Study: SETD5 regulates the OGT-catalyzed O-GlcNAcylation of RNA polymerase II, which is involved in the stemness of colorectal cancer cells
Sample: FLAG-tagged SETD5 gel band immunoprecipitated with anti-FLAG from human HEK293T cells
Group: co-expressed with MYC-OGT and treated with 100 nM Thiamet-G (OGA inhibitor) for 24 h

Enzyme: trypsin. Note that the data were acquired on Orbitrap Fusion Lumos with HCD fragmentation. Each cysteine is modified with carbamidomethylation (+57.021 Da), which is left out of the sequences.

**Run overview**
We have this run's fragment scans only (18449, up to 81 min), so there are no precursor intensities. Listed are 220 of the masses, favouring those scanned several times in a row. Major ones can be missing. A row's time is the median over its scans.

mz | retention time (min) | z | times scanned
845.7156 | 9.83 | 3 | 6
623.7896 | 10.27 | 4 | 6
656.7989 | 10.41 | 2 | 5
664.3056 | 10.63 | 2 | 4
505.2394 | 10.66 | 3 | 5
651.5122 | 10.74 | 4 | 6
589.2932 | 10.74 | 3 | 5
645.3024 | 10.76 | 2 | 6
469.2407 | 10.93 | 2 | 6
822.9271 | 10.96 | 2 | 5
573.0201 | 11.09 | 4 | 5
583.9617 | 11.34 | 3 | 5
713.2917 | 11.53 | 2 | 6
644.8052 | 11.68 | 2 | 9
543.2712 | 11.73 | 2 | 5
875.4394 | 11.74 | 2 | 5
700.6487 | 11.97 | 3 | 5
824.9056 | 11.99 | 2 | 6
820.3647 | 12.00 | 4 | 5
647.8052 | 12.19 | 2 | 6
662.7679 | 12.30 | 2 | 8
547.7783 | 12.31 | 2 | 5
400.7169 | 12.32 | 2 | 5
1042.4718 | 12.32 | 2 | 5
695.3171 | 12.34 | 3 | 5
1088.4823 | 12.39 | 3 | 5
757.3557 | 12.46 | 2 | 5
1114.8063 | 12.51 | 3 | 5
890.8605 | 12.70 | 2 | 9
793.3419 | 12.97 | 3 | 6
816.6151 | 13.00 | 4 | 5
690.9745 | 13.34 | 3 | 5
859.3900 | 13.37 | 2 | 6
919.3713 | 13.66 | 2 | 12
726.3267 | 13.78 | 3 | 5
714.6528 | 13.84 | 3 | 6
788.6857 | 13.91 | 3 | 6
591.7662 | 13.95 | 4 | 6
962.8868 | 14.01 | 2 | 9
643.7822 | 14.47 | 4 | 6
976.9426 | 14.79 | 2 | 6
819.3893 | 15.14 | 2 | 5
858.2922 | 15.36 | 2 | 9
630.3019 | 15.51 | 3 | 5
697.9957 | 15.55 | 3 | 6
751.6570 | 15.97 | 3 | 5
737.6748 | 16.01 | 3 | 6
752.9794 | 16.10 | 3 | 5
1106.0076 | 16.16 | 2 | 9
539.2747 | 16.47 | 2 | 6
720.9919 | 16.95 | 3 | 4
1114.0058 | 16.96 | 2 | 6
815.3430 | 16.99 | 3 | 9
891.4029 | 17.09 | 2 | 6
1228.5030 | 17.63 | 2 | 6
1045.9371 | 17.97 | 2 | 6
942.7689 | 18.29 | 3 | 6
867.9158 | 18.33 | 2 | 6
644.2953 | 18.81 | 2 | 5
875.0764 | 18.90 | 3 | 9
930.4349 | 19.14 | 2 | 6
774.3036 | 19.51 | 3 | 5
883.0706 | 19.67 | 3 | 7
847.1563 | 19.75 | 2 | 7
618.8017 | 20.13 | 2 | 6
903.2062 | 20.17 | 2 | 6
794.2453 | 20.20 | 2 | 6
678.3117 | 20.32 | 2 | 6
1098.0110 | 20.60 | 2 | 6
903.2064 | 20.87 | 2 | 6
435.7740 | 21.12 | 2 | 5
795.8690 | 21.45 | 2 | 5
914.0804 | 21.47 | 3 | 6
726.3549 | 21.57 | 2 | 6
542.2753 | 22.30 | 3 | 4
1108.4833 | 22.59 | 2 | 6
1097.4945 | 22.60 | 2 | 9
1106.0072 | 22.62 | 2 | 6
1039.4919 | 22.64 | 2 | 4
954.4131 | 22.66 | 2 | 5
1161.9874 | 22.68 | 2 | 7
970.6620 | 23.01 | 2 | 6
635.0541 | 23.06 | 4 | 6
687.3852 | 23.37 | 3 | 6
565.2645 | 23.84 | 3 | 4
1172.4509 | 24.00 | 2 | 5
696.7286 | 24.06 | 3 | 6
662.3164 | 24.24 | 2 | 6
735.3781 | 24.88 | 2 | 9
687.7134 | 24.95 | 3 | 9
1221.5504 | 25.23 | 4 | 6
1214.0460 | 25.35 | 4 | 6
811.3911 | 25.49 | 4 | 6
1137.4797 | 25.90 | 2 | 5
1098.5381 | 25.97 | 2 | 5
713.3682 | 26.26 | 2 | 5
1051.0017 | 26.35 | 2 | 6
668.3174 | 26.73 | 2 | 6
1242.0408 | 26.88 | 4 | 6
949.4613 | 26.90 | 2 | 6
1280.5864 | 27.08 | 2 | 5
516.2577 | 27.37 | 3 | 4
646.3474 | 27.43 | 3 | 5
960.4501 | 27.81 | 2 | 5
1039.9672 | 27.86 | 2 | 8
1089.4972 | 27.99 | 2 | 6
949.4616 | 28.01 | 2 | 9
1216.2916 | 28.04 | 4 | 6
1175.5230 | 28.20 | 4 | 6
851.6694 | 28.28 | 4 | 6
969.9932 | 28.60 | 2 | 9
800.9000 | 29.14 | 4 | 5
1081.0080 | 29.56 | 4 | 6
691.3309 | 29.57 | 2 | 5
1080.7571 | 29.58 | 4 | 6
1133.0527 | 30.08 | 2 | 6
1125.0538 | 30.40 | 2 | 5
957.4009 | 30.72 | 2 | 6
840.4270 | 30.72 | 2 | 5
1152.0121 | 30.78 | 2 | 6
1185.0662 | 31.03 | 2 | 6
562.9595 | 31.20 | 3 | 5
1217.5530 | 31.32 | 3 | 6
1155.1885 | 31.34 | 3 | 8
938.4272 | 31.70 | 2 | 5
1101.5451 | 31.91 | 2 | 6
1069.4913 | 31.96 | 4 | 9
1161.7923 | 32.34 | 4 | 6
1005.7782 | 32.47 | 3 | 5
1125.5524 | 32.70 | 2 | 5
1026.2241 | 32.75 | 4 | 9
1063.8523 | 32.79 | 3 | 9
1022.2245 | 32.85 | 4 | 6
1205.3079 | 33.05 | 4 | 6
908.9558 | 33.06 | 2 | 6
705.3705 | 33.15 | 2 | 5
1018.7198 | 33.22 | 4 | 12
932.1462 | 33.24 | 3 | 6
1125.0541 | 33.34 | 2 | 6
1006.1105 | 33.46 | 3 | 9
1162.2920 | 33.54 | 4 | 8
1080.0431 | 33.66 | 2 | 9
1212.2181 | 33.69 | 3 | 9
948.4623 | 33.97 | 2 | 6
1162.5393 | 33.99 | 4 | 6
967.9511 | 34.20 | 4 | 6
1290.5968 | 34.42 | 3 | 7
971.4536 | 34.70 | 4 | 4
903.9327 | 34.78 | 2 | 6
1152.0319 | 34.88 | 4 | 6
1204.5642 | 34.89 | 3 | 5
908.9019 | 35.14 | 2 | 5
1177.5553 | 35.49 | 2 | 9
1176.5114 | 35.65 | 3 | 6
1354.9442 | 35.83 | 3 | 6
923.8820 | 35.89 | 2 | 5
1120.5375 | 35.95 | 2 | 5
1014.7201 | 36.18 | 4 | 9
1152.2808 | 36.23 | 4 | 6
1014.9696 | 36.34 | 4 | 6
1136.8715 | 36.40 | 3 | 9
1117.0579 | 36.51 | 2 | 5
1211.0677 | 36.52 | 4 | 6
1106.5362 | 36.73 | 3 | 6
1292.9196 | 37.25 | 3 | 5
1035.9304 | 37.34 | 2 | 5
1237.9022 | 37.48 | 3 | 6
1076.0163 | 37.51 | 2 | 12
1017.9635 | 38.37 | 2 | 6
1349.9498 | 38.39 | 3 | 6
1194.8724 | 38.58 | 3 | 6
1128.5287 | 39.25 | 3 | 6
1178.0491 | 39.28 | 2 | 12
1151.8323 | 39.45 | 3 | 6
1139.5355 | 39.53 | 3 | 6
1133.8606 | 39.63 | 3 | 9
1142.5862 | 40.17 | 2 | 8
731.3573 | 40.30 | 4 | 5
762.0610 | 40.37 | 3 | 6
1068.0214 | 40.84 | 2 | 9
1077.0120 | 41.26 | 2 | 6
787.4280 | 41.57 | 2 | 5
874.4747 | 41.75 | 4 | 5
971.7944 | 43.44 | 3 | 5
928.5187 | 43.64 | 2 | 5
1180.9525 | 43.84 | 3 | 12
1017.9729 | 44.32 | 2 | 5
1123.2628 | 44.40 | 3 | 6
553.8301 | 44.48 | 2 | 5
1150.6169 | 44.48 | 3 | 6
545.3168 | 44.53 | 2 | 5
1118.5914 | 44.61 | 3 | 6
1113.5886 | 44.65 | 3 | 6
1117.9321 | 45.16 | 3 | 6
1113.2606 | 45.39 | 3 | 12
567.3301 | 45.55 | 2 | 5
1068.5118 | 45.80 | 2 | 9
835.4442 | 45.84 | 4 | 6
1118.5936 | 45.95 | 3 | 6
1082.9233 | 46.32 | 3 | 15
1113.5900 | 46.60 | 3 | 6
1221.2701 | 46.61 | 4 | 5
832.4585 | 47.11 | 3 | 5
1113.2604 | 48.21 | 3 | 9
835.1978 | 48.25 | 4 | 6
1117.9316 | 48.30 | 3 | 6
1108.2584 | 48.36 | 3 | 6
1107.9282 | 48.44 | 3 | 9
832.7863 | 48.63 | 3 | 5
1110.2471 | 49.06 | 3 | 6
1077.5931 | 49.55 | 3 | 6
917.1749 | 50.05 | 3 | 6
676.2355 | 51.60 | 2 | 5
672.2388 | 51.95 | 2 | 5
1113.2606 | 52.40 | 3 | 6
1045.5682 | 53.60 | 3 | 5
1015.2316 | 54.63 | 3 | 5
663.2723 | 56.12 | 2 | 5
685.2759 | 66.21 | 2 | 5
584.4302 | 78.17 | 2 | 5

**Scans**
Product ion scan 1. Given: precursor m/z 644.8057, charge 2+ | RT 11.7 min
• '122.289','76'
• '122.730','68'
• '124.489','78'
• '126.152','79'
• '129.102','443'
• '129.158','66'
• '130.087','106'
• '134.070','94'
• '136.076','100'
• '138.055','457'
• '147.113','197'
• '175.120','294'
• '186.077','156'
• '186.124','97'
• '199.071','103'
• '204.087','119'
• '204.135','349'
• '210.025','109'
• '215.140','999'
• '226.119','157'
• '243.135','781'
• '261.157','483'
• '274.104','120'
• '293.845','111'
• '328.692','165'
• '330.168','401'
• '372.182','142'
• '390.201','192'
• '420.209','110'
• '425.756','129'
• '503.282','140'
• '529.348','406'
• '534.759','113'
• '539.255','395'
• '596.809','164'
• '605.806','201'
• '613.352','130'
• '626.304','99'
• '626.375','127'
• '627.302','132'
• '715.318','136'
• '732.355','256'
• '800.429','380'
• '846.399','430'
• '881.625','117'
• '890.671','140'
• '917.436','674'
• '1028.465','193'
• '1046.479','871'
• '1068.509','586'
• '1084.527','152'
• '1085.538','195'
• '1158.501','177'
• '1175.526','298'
Top hit: LEEANNDLENK [99%]
Protein: Keratin, type I cytoskeletal 9 (KRT9, P35527) (or a close relative), a common contaminant
Assigned peaks: 215.140: a2 | 1046.479: y9 | 243.135: b2 | 917.436: y8 | 261.157: y2 | 129.102: y1-H2O | 846.399: y7 | 1175.526: y10 | 732.355: y6 | 147.113: y1 | 1028.465: b9 | 390.201: y3 | 1158.501: y10-NH3 | 372.182: b3 | 503.282: y4 | 130.087: y1-NH3

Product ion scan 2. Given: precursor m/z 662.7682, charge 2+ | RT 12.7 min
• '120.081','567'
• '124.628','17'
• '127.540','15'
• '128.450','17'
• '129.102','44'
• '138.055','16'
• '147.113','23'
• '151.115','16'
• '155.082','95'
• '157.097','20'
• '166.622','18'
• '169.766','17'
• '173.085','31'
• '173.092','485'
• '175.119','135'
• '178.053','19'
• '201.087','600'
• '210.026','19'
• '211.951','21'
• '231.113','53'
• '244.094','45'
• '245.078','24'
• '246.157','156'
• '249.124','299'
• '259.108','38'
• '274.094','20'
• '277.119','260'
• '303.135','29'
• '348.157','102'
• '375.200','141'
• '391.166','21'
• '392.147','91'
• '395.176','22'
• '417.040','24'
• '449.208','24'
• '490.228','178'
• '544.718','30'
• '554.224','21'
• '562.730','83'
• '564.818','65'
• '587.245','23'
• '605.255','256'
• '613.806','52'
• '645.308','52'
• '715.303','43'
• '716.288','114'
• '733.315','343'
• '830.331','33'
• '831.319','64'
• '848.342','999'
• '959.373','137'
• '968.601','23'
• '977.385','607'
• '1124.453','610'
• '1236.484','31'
Top hit: AEFEDQDDEAR [99%]
Protein: Ribosome biogenesis protein BMS1 homolog (BMS1, Q14692)
Assigned peaks: 848.342: y7 | 1124.453: y9 | 977.385: y8 | 201.087: b2 | 120.081: Imm-F | 173.092: a2 | 733.315: y6 | 249.124: internal EF-CO | 277.119: internal EF | 605.255: y5 | 490.228: y4 | 246.157: y2 | 375.200: y3 | 959.373: y8-H2O | 175.119: y1 | 716.288: y6-NH3 | 348.157: b3 | 392.147: internal FED | 562.730: y9++ | 831.319: y7-NH3 | 244.094: internal DQ | 715.303: y6-H2O | 259.108: internal EF-H2O | 830.331: y7-H2O | 303.135: y5++ | 245.078: internal ED | 587.245: y5-H2O

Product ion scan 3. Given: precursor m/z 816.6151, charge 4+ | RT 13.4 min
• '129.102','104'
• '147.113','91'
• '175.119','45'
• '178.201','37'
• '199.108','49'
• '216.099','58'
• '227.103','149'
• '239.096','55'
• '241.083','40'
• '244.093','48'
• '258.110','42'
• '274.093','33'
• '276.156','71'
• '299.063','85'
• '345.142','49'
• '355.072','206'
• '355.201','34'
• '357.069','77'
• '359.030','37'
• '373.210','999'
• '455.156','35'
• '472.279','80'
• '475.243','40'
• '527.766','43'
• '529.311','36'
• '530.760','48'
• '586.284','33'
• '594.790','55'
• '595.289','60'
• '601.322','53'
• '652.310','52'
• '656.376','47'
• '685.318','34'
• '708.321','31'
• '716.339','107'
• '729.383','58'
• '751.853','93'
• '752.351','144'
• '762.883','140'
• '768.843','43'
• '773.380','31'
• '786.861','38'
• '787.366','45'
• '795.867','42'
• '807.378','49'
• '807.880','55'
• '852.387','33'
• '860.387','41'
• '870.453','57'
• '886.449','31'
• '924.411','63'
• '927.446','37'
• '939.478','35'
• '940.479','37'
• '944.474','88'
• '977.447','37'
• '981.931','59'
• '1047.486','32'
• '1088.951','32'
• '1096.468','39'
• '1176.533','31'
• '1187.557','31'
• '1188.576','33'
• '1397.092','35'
Top hit: RKELEM[Oxidation]EQQN[Deamidated]EASEENNDQQSQEVPEK [45%]; else RKELEM[Oxidation]EQQNEASEEN[Deamidated]NDQQSQEVPEK [25%]; else RKELEM[Oxidation]EQQNEASEENNDQQSQEVPEK selected as M+1 [15%]; else RKELEM[Oxidation]EQQNEASEENN[Deamidated]DQQSQEVPEK [5%]
Protein: Histone-lysine N-methyltransferase SETD5 (SETD5, Q9C0A6)
Assigned peaks, taking the likeliest candidate: 373.210: y3 | 227.103: internal PE | 752.351: b12++ | 129.102: y1-H2O | 147.113: y1 | 944.474: y8 | 472.279: y4 | 276.156: y2 | 595.289: b9++ isotope | 981.931: b16++ | 729.383: y6 | 216.099: internal QS | 594.790: b9++ | 601.322: y5 | 652.310: b10++ | 345.142: internal SQE | 199.108: internal PE-CO | 244.093: internal QN[Deamidated] | 530.760: b8++ | 656.376: b5 | 787.366: b13-H2O++ isotope | 527.766: y9-H2O++ | 795.867: b13++ | 258.110: internal EQ | 860.387: b14++ | 1096.468: b18++ | 786.861: b13-H2O++ | 927.446: y8-NH3 | 355.201: y3-H2O | 1188.576: b9 | 586.284: b9-NH3++ | 708.321: y12++ | 1187.557: y10

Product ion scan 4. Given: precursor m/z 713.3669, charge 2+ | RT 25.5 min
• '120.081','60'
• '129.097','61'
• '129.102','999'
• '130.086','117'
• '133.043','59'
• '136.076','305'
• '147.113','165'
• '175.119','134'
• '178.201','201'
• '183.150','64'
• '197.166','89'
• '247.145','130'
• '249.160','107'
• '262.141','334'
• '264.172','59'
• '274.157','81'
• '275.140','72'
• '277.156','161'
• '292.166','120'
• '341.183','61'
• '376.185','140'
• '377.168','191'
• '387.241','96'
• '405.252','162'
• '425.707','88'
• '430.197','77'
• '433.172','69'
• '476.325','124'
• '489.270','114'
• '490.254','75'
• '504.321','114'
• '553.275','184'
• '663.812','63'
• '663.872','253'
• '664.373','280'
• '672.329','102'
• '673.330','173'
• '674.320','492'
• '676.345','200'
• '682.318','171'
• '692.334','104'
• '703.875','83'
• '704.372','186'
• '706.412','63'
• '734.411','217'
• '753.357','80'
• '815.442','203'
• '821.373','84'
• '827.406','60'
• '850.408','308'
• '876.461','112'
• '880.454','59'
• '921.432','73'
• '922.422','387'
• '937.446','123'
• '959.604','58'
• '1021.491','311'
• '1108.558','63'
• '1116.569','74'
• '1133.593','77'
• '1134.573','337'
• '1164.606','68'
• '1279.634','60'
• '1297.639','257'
Top hit: KYSDADIEPFLK [90%]
Protein: Cytoskeleton-associated protein 5 (CKAP5, Q14008)
Assigned peaks: 129.102: y1-H2O | 922.422: b8 | 1134.573: y10 | 136.076: Imm-Y | 1297.639: y11 | 704.372: parent-H2O++ | 147.113: y1 | 292.166: b2 | 130.086: y1-NH3 | 504.321: y4 | 274.157: b2-H2O | 1116.569: y10-H2O | 275.140: b2-NH3 | 1279.634: b11 | 120.081: Imm-F | 264.172: a2

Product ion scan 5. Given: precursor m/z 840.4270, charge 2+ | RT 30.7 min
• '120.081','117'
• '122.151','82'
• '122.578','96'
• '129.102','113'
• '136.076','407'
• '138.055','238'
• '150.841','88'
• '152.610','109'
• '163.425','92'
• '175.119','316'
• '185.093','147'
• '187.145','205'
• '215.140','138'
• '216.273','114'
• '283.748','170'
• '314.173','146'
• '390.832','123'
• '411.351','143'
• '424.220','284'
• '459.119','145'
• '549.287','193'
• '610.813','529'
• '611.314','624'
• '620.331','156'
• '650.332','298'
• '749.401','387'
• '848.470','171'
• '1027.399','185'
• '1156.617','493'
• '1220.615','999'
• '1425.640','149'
Top hit: LTGSTPM[Oxidation]QVVTCLTR [99%]
Protein: Nischarin (NISCH, Q9Y2I1)
Assigned peaks: 1220.615: y10 | 611.314: y10++ isotope | 610.813: y10++ | 1156.617: y10-CH4SO | 749.401: y6 | 175.119: y1 | 650.332: y5 | 187.145: a2 | 549.287: y4 | 848.470: y7 | 215.140: b2

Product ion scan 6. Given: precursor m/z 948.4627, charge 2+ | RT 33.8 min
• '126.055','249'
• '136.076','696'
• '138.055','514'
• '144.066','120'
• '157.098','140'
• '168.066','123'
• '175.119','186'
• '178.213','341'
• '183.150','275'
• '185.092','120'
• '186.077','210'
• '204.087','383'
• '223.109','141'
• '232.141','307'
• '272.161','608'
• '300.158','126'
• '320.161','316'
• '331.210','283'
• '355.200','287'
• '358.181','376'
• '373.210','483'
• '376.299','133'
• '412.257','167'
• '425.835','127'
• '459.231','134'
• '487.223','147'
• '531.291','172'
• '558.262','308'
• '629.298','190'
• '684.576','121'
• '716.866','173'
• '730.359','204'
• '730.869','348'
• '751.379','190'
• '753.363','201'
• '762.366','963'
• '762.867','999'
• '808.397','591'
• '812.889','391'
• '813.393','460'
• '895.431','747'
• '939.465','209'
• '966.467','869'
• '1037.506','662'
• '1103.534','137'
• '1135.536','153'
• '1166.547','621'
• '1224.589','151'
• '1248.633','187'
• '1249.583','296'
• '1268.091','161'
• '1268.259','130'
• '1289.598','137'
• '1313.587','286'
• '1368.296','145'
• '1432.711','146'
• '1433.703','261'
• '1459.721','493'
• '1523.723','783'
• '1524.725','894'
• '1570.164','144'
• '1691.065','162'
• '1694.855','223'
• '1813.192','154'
Top hit: TGLTPLM[Oxidation]EAASGGYAEVGR [99%]
Protein: Ankyrin repeat domain-containing protein 17 (ANKRD17, O75179) (or a close relative)
Assigned peaks: 762.867: y15++ isotope | 762.366: y15++ | 1524.725: y15 isotope | 966.467: y10 | 1523.723: y15 | 895.431: y9 | 136.076: Imm-Y | 1037.506: y11 | 1166.547: y12 | 272.161: b3 | 808.397: y8 | 1459.721: y15-CH4SO | 373.210: b4 | 813.393: y16++ isotope | 812.889: y16++ | 358.181: internal PLM[Oxidation] | 558.262: internal PLM[Oxidation]EA | 232.141: y2 | 1249.583: y13-CH4SO | 355.200: b4-H2O | 1313.587: y13 | 331.210: y3 | 939.465: parent-H2O++ | 753.363: y15-H2O++ | 751.379: y7 | 629.298: internal PLM[Oxidation]EAA | 175.119: y1 | 531.291: y5 | 487.223: internal PLM[Oxidation]E | 157.098: internal VG | 459.231: internal TPLM[Oxidation] | 300.158: internal AEV

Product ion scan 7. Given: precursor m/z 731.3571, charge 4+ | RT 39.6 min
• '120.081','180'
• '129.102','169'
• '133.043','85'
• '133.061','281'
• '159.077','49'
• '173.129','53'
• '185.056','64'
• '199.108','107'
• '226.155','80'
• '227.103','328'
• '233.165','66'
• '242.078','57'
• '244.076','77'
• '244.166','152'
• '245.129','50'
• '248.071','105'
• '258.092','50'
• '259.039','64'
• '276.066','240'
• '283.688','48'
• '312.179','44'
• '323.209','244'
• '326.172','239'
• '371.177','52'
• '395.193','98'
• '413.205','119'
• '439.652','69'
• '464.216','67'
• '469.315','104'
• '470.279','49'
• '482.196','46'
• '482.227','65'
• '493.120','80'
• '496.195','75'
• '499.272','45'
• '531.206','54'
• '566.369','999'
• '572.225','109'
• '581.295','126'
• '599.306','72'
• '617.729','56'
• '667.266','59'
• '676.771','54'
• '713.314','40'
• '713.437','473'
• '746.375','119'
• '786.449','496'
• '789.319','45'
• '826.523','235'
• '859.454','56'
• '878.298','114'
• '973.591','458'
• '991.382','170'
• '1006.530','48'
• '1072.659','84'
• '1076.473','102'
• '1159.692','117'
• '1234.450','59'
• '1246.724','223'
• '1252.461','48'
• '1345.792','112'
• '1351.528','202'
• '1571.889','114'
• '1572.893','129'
Top hit: DCGCKPCICTVPEVSSVFIFPPKPK [99%]
Assigned peaks: 566.369: y5 | 786.449: y14++ | 713.437: y6 | 973.591: y8 | 227.103: internal PE | 323.209: internal PPK | 276.066: b2 | 326.172: internal VPE | 826.523: y7 | 1246.724: y11 | 1351.528: b11 | 120.081: Imm-F | 991.382: b8 | 129.102: y1-H2O | 244.166: y2 | 1572.893: y14 isotope | 413.205: internal PEVS | 1159.692: y10 | 878.298: b7 | 1571.889: y14 | 1345.792: y12 | 199.108: internal PE-CO | 248.071: a2 | 469.315: y4 | 133.043: Imm-C(cam) | 1072.659: y9 | 226.155: y2-H2O | 493.120: b4 | 496.195: b8++ | 599.306: internal PEVSSV | 439.652: b7++ | 1234.450: b10-H2O | 667.266: b11-H2O++ | 617.729: b10-H2O++ | 531.206: internal PCIC | 371.177: internal PCI | 245.129: internal FP | 258.092: internal PC | 470.279: internal FPPK | 1252.461: b10 | 283.688: y5++ | 499.272: internal KPCI | 789.319: b13++

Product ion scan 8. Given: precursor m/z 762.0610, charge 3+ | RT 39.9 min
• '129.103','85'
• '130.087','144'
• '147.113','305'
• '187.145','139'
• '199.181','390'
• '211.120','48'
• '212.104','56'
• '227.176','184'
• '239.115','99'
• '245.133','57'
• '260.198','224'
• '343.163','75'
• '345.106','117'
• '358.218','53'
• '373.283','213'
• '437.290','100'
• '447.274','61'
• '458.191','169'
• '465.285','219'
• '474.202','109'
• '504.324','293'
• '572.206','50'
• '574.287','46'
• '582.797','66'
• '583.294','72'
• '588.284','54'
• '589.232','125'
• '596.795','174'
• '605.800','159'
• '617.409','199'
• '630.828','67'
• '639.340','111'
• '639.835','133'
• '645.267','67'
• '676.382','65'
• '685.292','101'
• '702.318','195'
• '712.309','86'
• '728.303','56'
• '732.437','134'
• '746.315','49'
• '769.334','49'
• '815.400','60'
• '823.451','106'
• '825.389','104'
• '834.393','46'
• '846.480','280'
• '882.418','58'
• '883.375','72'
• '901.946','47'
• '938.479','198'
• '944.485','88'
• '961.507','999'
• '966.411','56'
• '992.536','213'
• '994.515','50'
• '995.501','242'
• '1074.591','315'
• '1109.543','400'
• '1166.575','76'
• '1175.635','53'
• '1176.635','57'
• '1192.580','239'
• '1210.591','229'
Top hit: IITHPNFN[Deamidated]GNTLDNDIMLIK [98%]
Protein: Trypsin (P00761, Sus scrofa), a common contaminant
Assigned peaks: 961.507: y8 | 1109.543: b10 | 199.181: a2 | 1074.591: y9 | 147.113: y1 | 504.324: y4 | 846.480: y7 | 995.501: b9 | 1192.580: b11-H2O | 1210.591: b11 | 260.198: y2 | 465.285: b4 | 373.283: y3 | 617.409: y5 | 938.479: b8 | 227.176: b2 | 596.795: b11-H2O++ | 458.191: internal LDND | 605.800: b11++ | 130.087: y1-NH3 | 187.145: y3++ | 732.437: y6 | 345.106: internal DND | 474.202: internal PNFN[Deamidated] | 823.451: b7 | 825.389: b15-H2O++ | 437.290: a4 | 239.115: internal TH | 944.485: y8-NH3 | 129.103: y1-H2O | 343.163: internal LDN | 645.267: internal PNFN[Deamidated]GN | 676.382: b6 | 447.274: b4-H2O | 882.418: b16-NH3++ | 1176.635: y10 isotope | 245.133: internal IM | 212.104: internal PN | 358.218: internal IML | 1175.635: y10 | 211.120: internal TH-CO | 901.946: y16-NH3++ | 834.393: b15++

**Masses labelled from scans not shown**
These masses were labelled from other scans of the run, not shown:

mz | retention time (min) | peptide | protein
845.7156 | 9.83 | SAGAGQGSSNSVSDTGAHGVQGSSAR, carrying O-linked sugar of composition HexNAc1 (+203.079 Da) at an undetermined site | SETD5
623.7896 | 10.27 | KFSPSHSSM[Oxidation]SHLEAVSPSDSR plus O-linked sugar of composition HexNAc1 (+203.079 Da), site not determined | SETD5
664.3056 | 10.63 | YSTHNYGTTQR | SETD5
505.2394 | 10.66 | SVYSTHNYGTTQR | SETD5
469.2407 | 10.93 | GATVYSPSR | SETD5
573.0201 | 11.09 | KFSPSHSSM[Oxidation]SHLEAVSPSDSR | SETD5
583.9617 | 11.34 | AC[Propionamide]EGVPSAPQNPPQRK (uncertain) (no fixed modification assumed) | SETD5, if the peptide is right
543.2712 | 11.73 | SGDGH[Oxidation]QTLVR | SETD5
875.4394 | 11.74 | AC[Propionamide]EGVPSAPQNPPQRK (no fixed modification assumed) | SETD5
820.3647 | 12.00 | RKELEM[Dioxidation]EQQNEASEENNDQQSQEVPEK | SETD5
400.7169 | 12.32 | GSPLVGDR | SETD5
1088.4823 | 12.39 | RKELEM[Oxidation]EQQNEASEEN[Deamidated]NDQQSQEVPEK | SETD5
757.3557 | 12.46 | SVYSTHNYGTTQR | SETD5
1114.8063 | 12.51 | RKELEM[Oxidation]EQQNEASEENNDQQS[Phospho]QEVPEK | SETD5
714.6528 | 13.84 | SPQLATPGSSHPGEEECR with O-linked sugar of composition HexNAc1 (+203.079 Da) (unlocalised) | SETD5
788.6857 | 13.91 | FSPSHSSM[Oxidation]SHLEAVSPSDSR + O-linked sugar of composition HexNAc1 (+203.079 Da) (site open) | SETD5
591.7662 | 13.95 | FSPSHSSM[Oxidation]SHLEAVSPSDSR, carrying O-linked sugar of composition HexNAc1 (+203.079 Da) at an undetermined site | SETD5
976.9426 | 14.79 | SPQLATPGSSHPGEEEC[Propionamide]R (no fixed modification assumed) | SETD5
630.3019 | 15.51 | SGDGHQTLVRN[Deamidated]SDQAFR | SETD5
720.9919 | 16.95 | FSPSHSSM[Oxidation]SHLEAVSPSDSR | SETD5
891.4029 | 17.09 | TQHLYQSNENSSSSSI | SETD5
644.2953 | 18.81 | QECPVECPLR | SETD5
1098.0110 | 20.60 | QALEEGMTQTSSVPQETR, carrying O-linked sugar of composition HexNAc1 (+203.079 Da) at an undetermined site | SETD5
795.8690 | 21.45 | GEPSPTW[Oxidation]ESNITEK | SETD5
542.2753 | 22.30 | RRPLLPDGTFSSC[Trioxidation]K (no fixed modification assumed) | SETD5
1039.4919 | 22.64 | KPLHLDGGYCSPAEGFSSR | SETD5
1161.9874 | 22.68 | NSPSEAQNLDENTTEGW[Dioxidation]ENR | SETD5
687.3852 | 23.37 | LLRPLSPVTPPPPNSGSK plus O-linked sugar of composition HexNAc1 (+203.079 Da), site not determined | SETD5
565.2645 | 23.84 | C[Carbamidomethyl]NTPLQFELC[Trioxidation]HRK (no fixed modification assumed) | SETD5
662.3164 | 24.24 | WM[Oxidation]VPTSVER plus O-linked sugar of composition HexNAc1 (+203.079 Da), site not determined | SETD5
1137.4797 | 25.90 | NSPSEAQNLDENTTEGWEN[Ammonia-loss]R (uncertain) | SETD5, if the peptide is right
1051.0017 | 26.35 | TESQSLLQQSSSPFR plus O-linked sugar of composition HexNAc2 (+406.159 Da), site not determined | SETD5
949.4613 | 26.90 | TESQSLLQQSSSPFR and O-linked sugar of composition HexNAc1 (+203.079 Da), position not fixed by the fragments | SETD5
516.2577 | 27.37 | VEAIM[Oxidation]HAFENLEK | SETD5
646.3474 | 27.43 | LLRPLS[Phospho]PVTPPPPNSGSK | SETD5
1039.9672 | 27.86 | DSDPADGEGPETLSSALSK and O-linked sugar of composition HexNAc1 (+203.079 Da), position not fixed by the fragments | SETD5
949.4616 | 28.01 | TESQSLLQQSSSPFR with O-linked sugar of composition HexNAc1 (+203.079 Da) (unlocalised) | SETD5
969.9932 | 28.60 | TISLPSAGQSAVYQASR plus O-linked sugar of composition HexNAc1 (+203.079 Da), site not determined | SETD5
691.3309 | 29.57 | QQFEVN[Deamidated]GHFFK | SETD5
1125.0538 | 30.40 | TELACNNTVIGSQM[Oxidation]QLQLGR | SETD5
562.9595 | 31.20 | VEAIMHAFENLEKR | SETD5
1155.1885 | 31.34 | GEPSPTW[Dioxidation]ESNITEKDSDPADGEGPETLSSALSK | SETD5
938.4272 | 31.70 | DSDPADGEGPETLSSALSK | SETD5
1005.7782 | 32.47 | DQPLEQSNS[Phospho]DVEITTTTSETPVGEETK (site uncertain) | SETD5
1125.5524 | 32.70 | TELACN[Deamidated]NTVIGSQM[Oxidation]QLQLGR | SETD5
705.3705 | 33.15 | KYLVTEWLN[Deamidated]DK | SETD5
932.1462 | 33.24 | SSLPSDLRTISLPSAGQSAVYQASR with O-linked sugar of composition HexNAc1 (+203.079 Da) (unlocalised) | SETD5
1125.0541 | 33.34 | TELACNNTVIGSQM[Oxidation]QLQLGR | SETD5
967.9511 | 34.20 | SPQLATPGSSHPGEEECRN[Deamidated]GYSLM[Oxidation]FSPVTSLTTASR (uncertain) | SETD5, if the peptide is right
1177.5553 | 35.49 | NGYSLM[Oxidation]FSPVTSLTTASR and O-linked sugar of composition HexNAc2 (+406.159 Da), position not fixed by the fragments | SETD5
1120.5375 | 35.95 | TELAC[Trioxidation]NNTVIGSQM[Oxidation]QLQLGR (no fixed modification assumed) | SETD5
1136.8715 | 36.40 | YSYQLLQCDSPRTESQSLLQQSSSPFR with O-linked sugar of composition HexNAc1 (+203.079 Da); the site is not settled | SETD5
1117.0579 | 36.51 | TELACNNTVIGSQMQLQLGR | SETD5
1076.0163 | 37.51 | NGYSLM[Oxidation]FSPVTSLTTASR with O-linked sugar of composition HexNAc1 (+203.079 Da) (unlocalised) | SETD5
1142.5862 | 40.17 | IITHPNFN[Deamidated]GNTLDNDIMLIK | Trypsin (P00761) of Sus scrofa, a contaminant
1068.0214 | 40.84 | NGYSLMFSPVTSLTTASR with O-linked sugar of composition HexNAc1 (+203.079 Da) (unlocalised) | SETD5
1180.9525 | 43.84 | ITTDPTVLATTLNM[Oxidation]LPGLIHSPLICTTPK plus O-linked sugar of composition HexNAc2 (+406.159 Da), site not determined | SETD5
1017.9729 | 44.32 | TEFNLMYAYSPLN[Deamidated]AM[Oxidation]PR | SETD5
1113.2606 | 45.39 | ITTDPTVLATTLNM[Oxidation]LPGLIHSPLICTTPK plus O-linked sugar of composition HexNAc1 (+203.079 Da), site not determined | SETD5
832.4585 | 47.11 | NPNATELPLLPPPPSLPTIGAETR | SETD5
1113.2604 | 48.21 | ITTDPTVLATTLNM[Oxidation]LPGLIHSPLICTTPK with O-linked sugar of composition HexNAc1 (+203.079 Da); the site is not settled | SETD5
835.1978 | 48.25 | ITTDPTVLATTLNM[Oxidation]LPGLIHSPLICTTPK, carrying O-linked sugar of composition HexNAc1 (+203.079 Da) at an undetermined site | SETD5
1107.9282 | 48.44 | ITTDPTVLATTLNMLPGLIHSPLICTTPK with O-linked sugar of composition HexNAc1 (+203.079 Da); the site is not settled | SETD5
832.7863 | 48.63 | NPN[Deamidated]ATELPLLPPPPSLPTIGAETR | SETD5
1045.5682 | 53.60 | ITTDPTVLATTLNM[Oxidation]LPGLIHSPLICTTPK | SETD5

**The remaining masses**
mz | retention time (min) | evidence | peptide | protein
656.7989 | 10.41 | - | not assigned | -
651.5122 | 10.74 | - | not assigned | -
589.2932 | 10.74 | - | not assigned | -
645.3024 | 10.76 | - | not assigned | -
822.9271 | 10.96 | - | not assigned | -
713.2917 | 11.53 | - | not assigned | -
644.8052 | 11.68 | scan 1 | LEEANNDLENK | KRT9 (or a close relative), a contaminant
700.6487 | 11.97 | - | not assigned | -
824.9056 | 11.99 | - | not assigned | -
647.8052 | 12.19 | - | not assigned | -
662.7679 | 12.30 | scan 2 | AEFEDQDDEAR | BMS1
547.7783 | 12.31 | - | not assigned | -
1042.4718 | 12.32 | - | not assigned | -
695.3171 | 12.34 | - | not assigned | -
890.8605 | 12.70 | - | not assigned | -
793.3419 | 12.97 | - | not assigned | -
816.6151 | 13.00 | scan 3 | RKELEM[Oxidation]EQQN[Deamidated]EASEENNDQQSQEVPEK (modification uncertain) | SETD5
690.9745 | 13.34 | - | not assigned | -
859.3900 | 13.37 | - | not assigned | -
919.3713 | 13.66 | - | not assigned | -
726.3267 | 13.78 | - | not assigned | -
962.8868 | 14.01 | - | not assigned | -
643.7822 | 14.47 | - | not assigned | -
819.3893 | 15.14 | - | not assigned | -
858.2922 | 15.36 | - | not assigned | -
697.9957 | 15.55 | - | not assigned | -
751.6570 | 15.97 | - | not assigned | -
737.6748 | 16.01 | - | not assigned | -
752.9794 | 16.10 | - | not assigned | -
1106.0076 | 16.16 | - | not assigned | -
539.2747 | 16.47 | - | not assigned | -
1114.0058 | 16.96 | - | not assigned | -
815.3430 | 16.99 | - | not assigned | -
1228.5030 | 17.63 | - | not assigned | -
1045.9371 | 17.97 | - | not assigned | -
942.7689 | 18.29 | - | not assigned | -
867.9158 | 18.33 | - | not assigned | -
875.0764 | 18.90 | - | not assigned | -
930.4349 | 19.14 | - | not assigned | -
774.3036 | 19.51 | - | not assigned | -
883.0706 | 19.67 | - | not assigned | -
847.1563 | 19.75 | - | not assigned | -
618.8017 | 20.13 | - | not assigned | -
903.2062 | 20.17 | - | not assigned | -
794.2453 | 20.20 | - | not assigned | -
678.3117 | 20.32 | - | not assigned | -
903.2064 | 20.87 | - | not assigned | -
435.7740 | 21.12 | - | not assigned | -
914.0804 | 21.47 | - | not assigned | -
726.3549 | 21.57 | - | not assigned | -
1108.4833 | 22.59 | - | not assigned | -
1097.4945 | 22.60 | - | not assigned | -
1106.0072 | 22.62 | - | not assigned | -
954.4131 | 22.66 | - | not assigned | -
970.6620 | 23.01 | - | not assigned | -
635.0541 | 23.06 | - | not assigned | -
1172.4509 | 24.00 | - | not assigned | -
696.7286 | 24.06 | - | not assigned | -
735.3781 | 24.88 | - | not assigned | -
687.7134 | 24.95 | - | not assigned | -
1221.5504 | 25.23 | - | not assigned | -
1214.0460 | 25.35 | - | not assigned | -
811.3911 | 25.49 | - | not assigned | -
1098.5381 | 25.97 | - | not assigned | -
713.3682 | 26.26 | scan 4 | KYSDADIEPFLK | CKAP5
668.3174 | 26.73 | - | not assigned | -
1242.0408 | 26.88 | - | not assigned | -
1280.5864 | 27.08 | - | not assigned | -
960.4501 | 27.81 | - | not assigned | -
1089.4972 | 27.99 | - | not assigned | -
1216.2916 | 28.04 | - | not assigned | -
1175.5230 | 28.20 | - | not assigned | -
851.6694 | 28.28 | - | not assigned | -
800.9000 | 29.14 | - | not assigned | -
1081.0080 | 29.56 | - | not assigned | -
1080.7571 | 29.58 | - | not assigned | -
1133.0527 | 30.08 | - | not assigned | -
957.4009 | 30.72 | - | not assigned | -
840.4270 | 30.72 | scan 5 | LTGSTPM[Oxidation]QVVTCLTR | NISCH
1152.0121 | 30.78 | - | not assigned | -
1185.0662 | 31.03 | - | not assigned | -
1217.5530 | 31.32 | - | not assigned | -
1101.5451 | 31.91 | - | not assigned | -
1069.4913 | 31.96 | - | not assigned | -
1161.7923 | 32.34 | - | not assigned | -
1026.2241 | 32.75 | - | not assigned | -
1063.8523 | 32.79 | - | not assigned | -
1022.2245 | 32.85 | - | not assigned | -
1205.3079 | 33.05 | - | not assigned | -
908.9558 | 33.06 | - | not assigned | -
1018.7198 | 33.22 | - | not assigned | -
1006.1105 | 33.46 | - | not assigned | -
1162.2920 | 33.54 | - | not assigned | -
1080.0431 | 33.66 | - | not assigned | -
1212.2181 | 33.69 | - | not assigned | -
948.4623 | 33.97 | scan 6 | TGLTPLM[Oxidation]EAASGGYAEVGR | ANKRD17 (or a close relative)
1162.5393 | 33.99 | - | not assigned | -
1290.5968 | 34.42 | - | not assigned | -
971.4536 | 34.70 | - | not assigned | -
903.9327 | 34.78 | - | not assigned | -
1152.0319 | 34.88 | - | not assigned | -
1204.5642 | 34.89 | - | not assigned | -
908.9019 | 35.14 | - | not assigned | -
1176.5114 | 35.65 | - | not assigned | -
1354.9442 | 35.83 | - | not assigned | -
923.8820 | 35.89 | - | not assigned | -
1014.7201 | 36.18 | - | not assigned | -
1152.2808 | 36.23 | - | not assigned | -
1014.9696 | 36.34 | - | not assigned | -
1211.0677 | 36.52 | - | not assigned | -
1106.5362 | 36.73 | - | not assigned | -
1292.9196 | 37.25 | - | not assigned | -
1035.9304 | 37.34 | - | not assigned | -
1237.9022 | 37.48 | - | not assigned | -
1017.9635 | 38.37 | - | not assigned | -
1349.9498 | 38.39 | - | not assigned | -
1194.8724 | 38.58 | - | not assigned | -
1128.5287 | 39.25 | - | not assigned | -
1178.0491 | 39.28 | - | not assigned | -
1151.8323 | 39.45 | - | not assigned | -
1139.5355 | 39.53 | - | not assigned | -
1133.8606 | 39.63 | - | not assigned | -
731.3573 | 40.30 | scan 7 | DCGCKPCICTVPEVSSVFIFPPKPK | -
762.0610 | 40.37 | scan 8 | IITHPNFN[Deamidated]GNTLDNDIMLIK | Trypsin (P00761) of Sus scrofa, a contaminant
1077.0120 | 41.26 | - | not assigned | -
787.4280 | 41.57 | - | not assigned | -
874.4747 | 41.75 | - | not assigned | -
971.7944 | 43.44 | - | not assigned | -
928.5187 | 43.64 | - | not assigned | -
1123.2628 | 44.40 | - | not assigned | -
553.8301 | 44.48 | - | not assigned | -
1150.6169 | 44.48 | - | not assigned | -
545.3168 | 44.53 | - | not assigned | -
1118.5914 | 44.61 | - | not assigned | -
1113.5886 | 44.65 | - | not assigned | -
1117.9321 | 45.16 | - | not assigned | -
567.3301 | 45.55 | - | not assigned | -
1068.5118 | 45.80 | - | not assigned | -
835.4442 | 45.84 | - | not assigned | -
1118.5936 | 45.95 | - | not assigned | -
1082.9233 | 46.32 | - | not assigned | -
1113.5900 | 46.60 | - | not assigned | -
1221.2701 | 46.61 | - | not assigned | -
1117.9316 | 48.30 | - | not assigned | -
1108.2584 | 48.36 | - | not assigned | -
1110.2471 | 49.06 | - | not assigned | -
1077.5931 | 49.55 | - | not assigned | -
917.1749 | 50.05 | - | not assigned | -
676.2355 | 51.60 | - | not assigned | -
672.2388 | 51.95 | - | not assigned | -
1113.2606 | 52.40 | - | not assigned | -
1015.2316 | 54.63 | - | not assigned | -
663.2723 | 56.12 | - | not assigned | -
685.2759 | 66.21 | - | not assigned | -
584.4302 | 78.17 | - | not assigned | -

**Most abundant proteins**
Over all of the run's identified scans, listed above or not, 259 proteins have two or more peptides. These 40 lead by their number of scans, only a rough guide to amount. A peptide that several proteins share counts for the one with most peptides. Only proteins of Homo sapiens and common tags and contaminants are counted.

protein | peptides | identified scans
Histone-lysine N-methyltransferase SETD5 (SETD5, Q9C0A6) | 388 | 1949
Ubiquitin carboxyl-terminal hydrolase 9X (USP9X, Q93008) | 80 | 134
Myosin-9 (MYH9, P35579) | 72 | 100
Structural maintenance of chromosomes flexible hinge domain-containing protein 1 (SMCHD1, A6NHR9) | 64 | 91
Multifunctional protein CAD (CAD, P27708) | 63 | 83
General transcription factor 3C polypeptide 1 (GTF3C1, Q12789) | 53 | 67
Filamin-A (FLNA, P21333) | 50 | 62
U5 small nuclear ribonucleoprotein 200 kDa helicase (SNRNP200, O75643) | 47 | 60
3'-5' RNA helicase YTHDC2 (YTHDC2, Q9H6S0) | 45 | 59
DNA-dependent protein kinase catalytic subunit (PRKDC, P78527) | 53 | 57
Cytoskeleton-associated protein 5 (CKAP5, Q14008) | 44 | 57
Trypsin (P00761, Sus scrofa), a common contaminant | 19 | 57
Bifunctional glutamate/proline--tRNA ligase (EPRS1, P07814) | 45 | 55
(E3-independent) E2 ubiquitin-conjugating enzyme (UBE2O, Q9C0C9) | 32 | 53
Cullin-7 (CUL7, Q14999) | 38 | 48
Centrosomal protein of 164 kDa (CEP164, Q9UPV0) | 32 | 47
RecQ-like DNA helicase BLM (BLM, P54132) | 38 | 46
Keratin, type II cytoskeletal 1 (KRT1, P04264), a common contaminant | 33 | 46
Pre-mRNA-processing-splicing factor 8 (PRPF8, Q6P2Q9) | 40 | 44
Centrosomal protein of 170 kDa (CEP170, Q5SW79) | 34 | 43
Kinesin-like protein KIF11 (KIF11, P52732) | 33 | 43
Ubiquitin carboxyl-terminal hydrolase 34 (USP34, Q70CQ2) | 40 | 42
Fatty acid synthase (FASN, P49327) | 35 | 40
Nuclear receptor corepressor 1 (NCOR1, O75376) | 34 | 40
Eukaryotic translation initiation factor 3 subunit A (EIF3A, Q14152) | 31 | 40
Clathrin heavy chain 1 (CLTC, Q00610) | 30 | 40
Putative ATP-dependent RNA helicase DHX57 (DHX57, Q6P158) | 35 | 39
Proline-, glutamic acid- and leucine-rich protein 1 (PELP1, Q8IZL8) | 24 | 38
Keratin, type I cytoskeletal 9 (KRT9, P35527), a common contaminant | 23 | 36
Ribosome-binding protein 1 (RRBP1, Q9P2E9) | 28 | 35
Microtubule-associated protein 4 (MAP4, P27816) | 24 | 33
E3 ubiquitin-protein ligase HUWE1 (HUWE1, Q7Z6Z7) | 29 | 31
CCR4-NOT transcription complex subunit 1 (CNOT1, A5YKK6) | 28 | 31
Nuclear receptor corepressor 2 (NCOR2, Q9Y618) | 29 | 30
Intraflagellar transport protein 172 homolog (IFT172, Q9UG01) | 29 | 29
Structural maintenance of chromosomes protein 4 (SMC4, Q9NTJ3) | 27 | 29
Eukaryotic translation initiation factor 5B (EIF5B, O60841) | 24 | 29
DDB1- and CUL4-associated factor 1 (DCAF1, Q9Y4B6) | 24 | 29
Keratin, type I cytoskeletal 10 (KRT10, P13645), a common contaminant | 21 | 29
Dedicator of cytokinesis protein 7 (DOCK7, Q96N67) | 27 | 28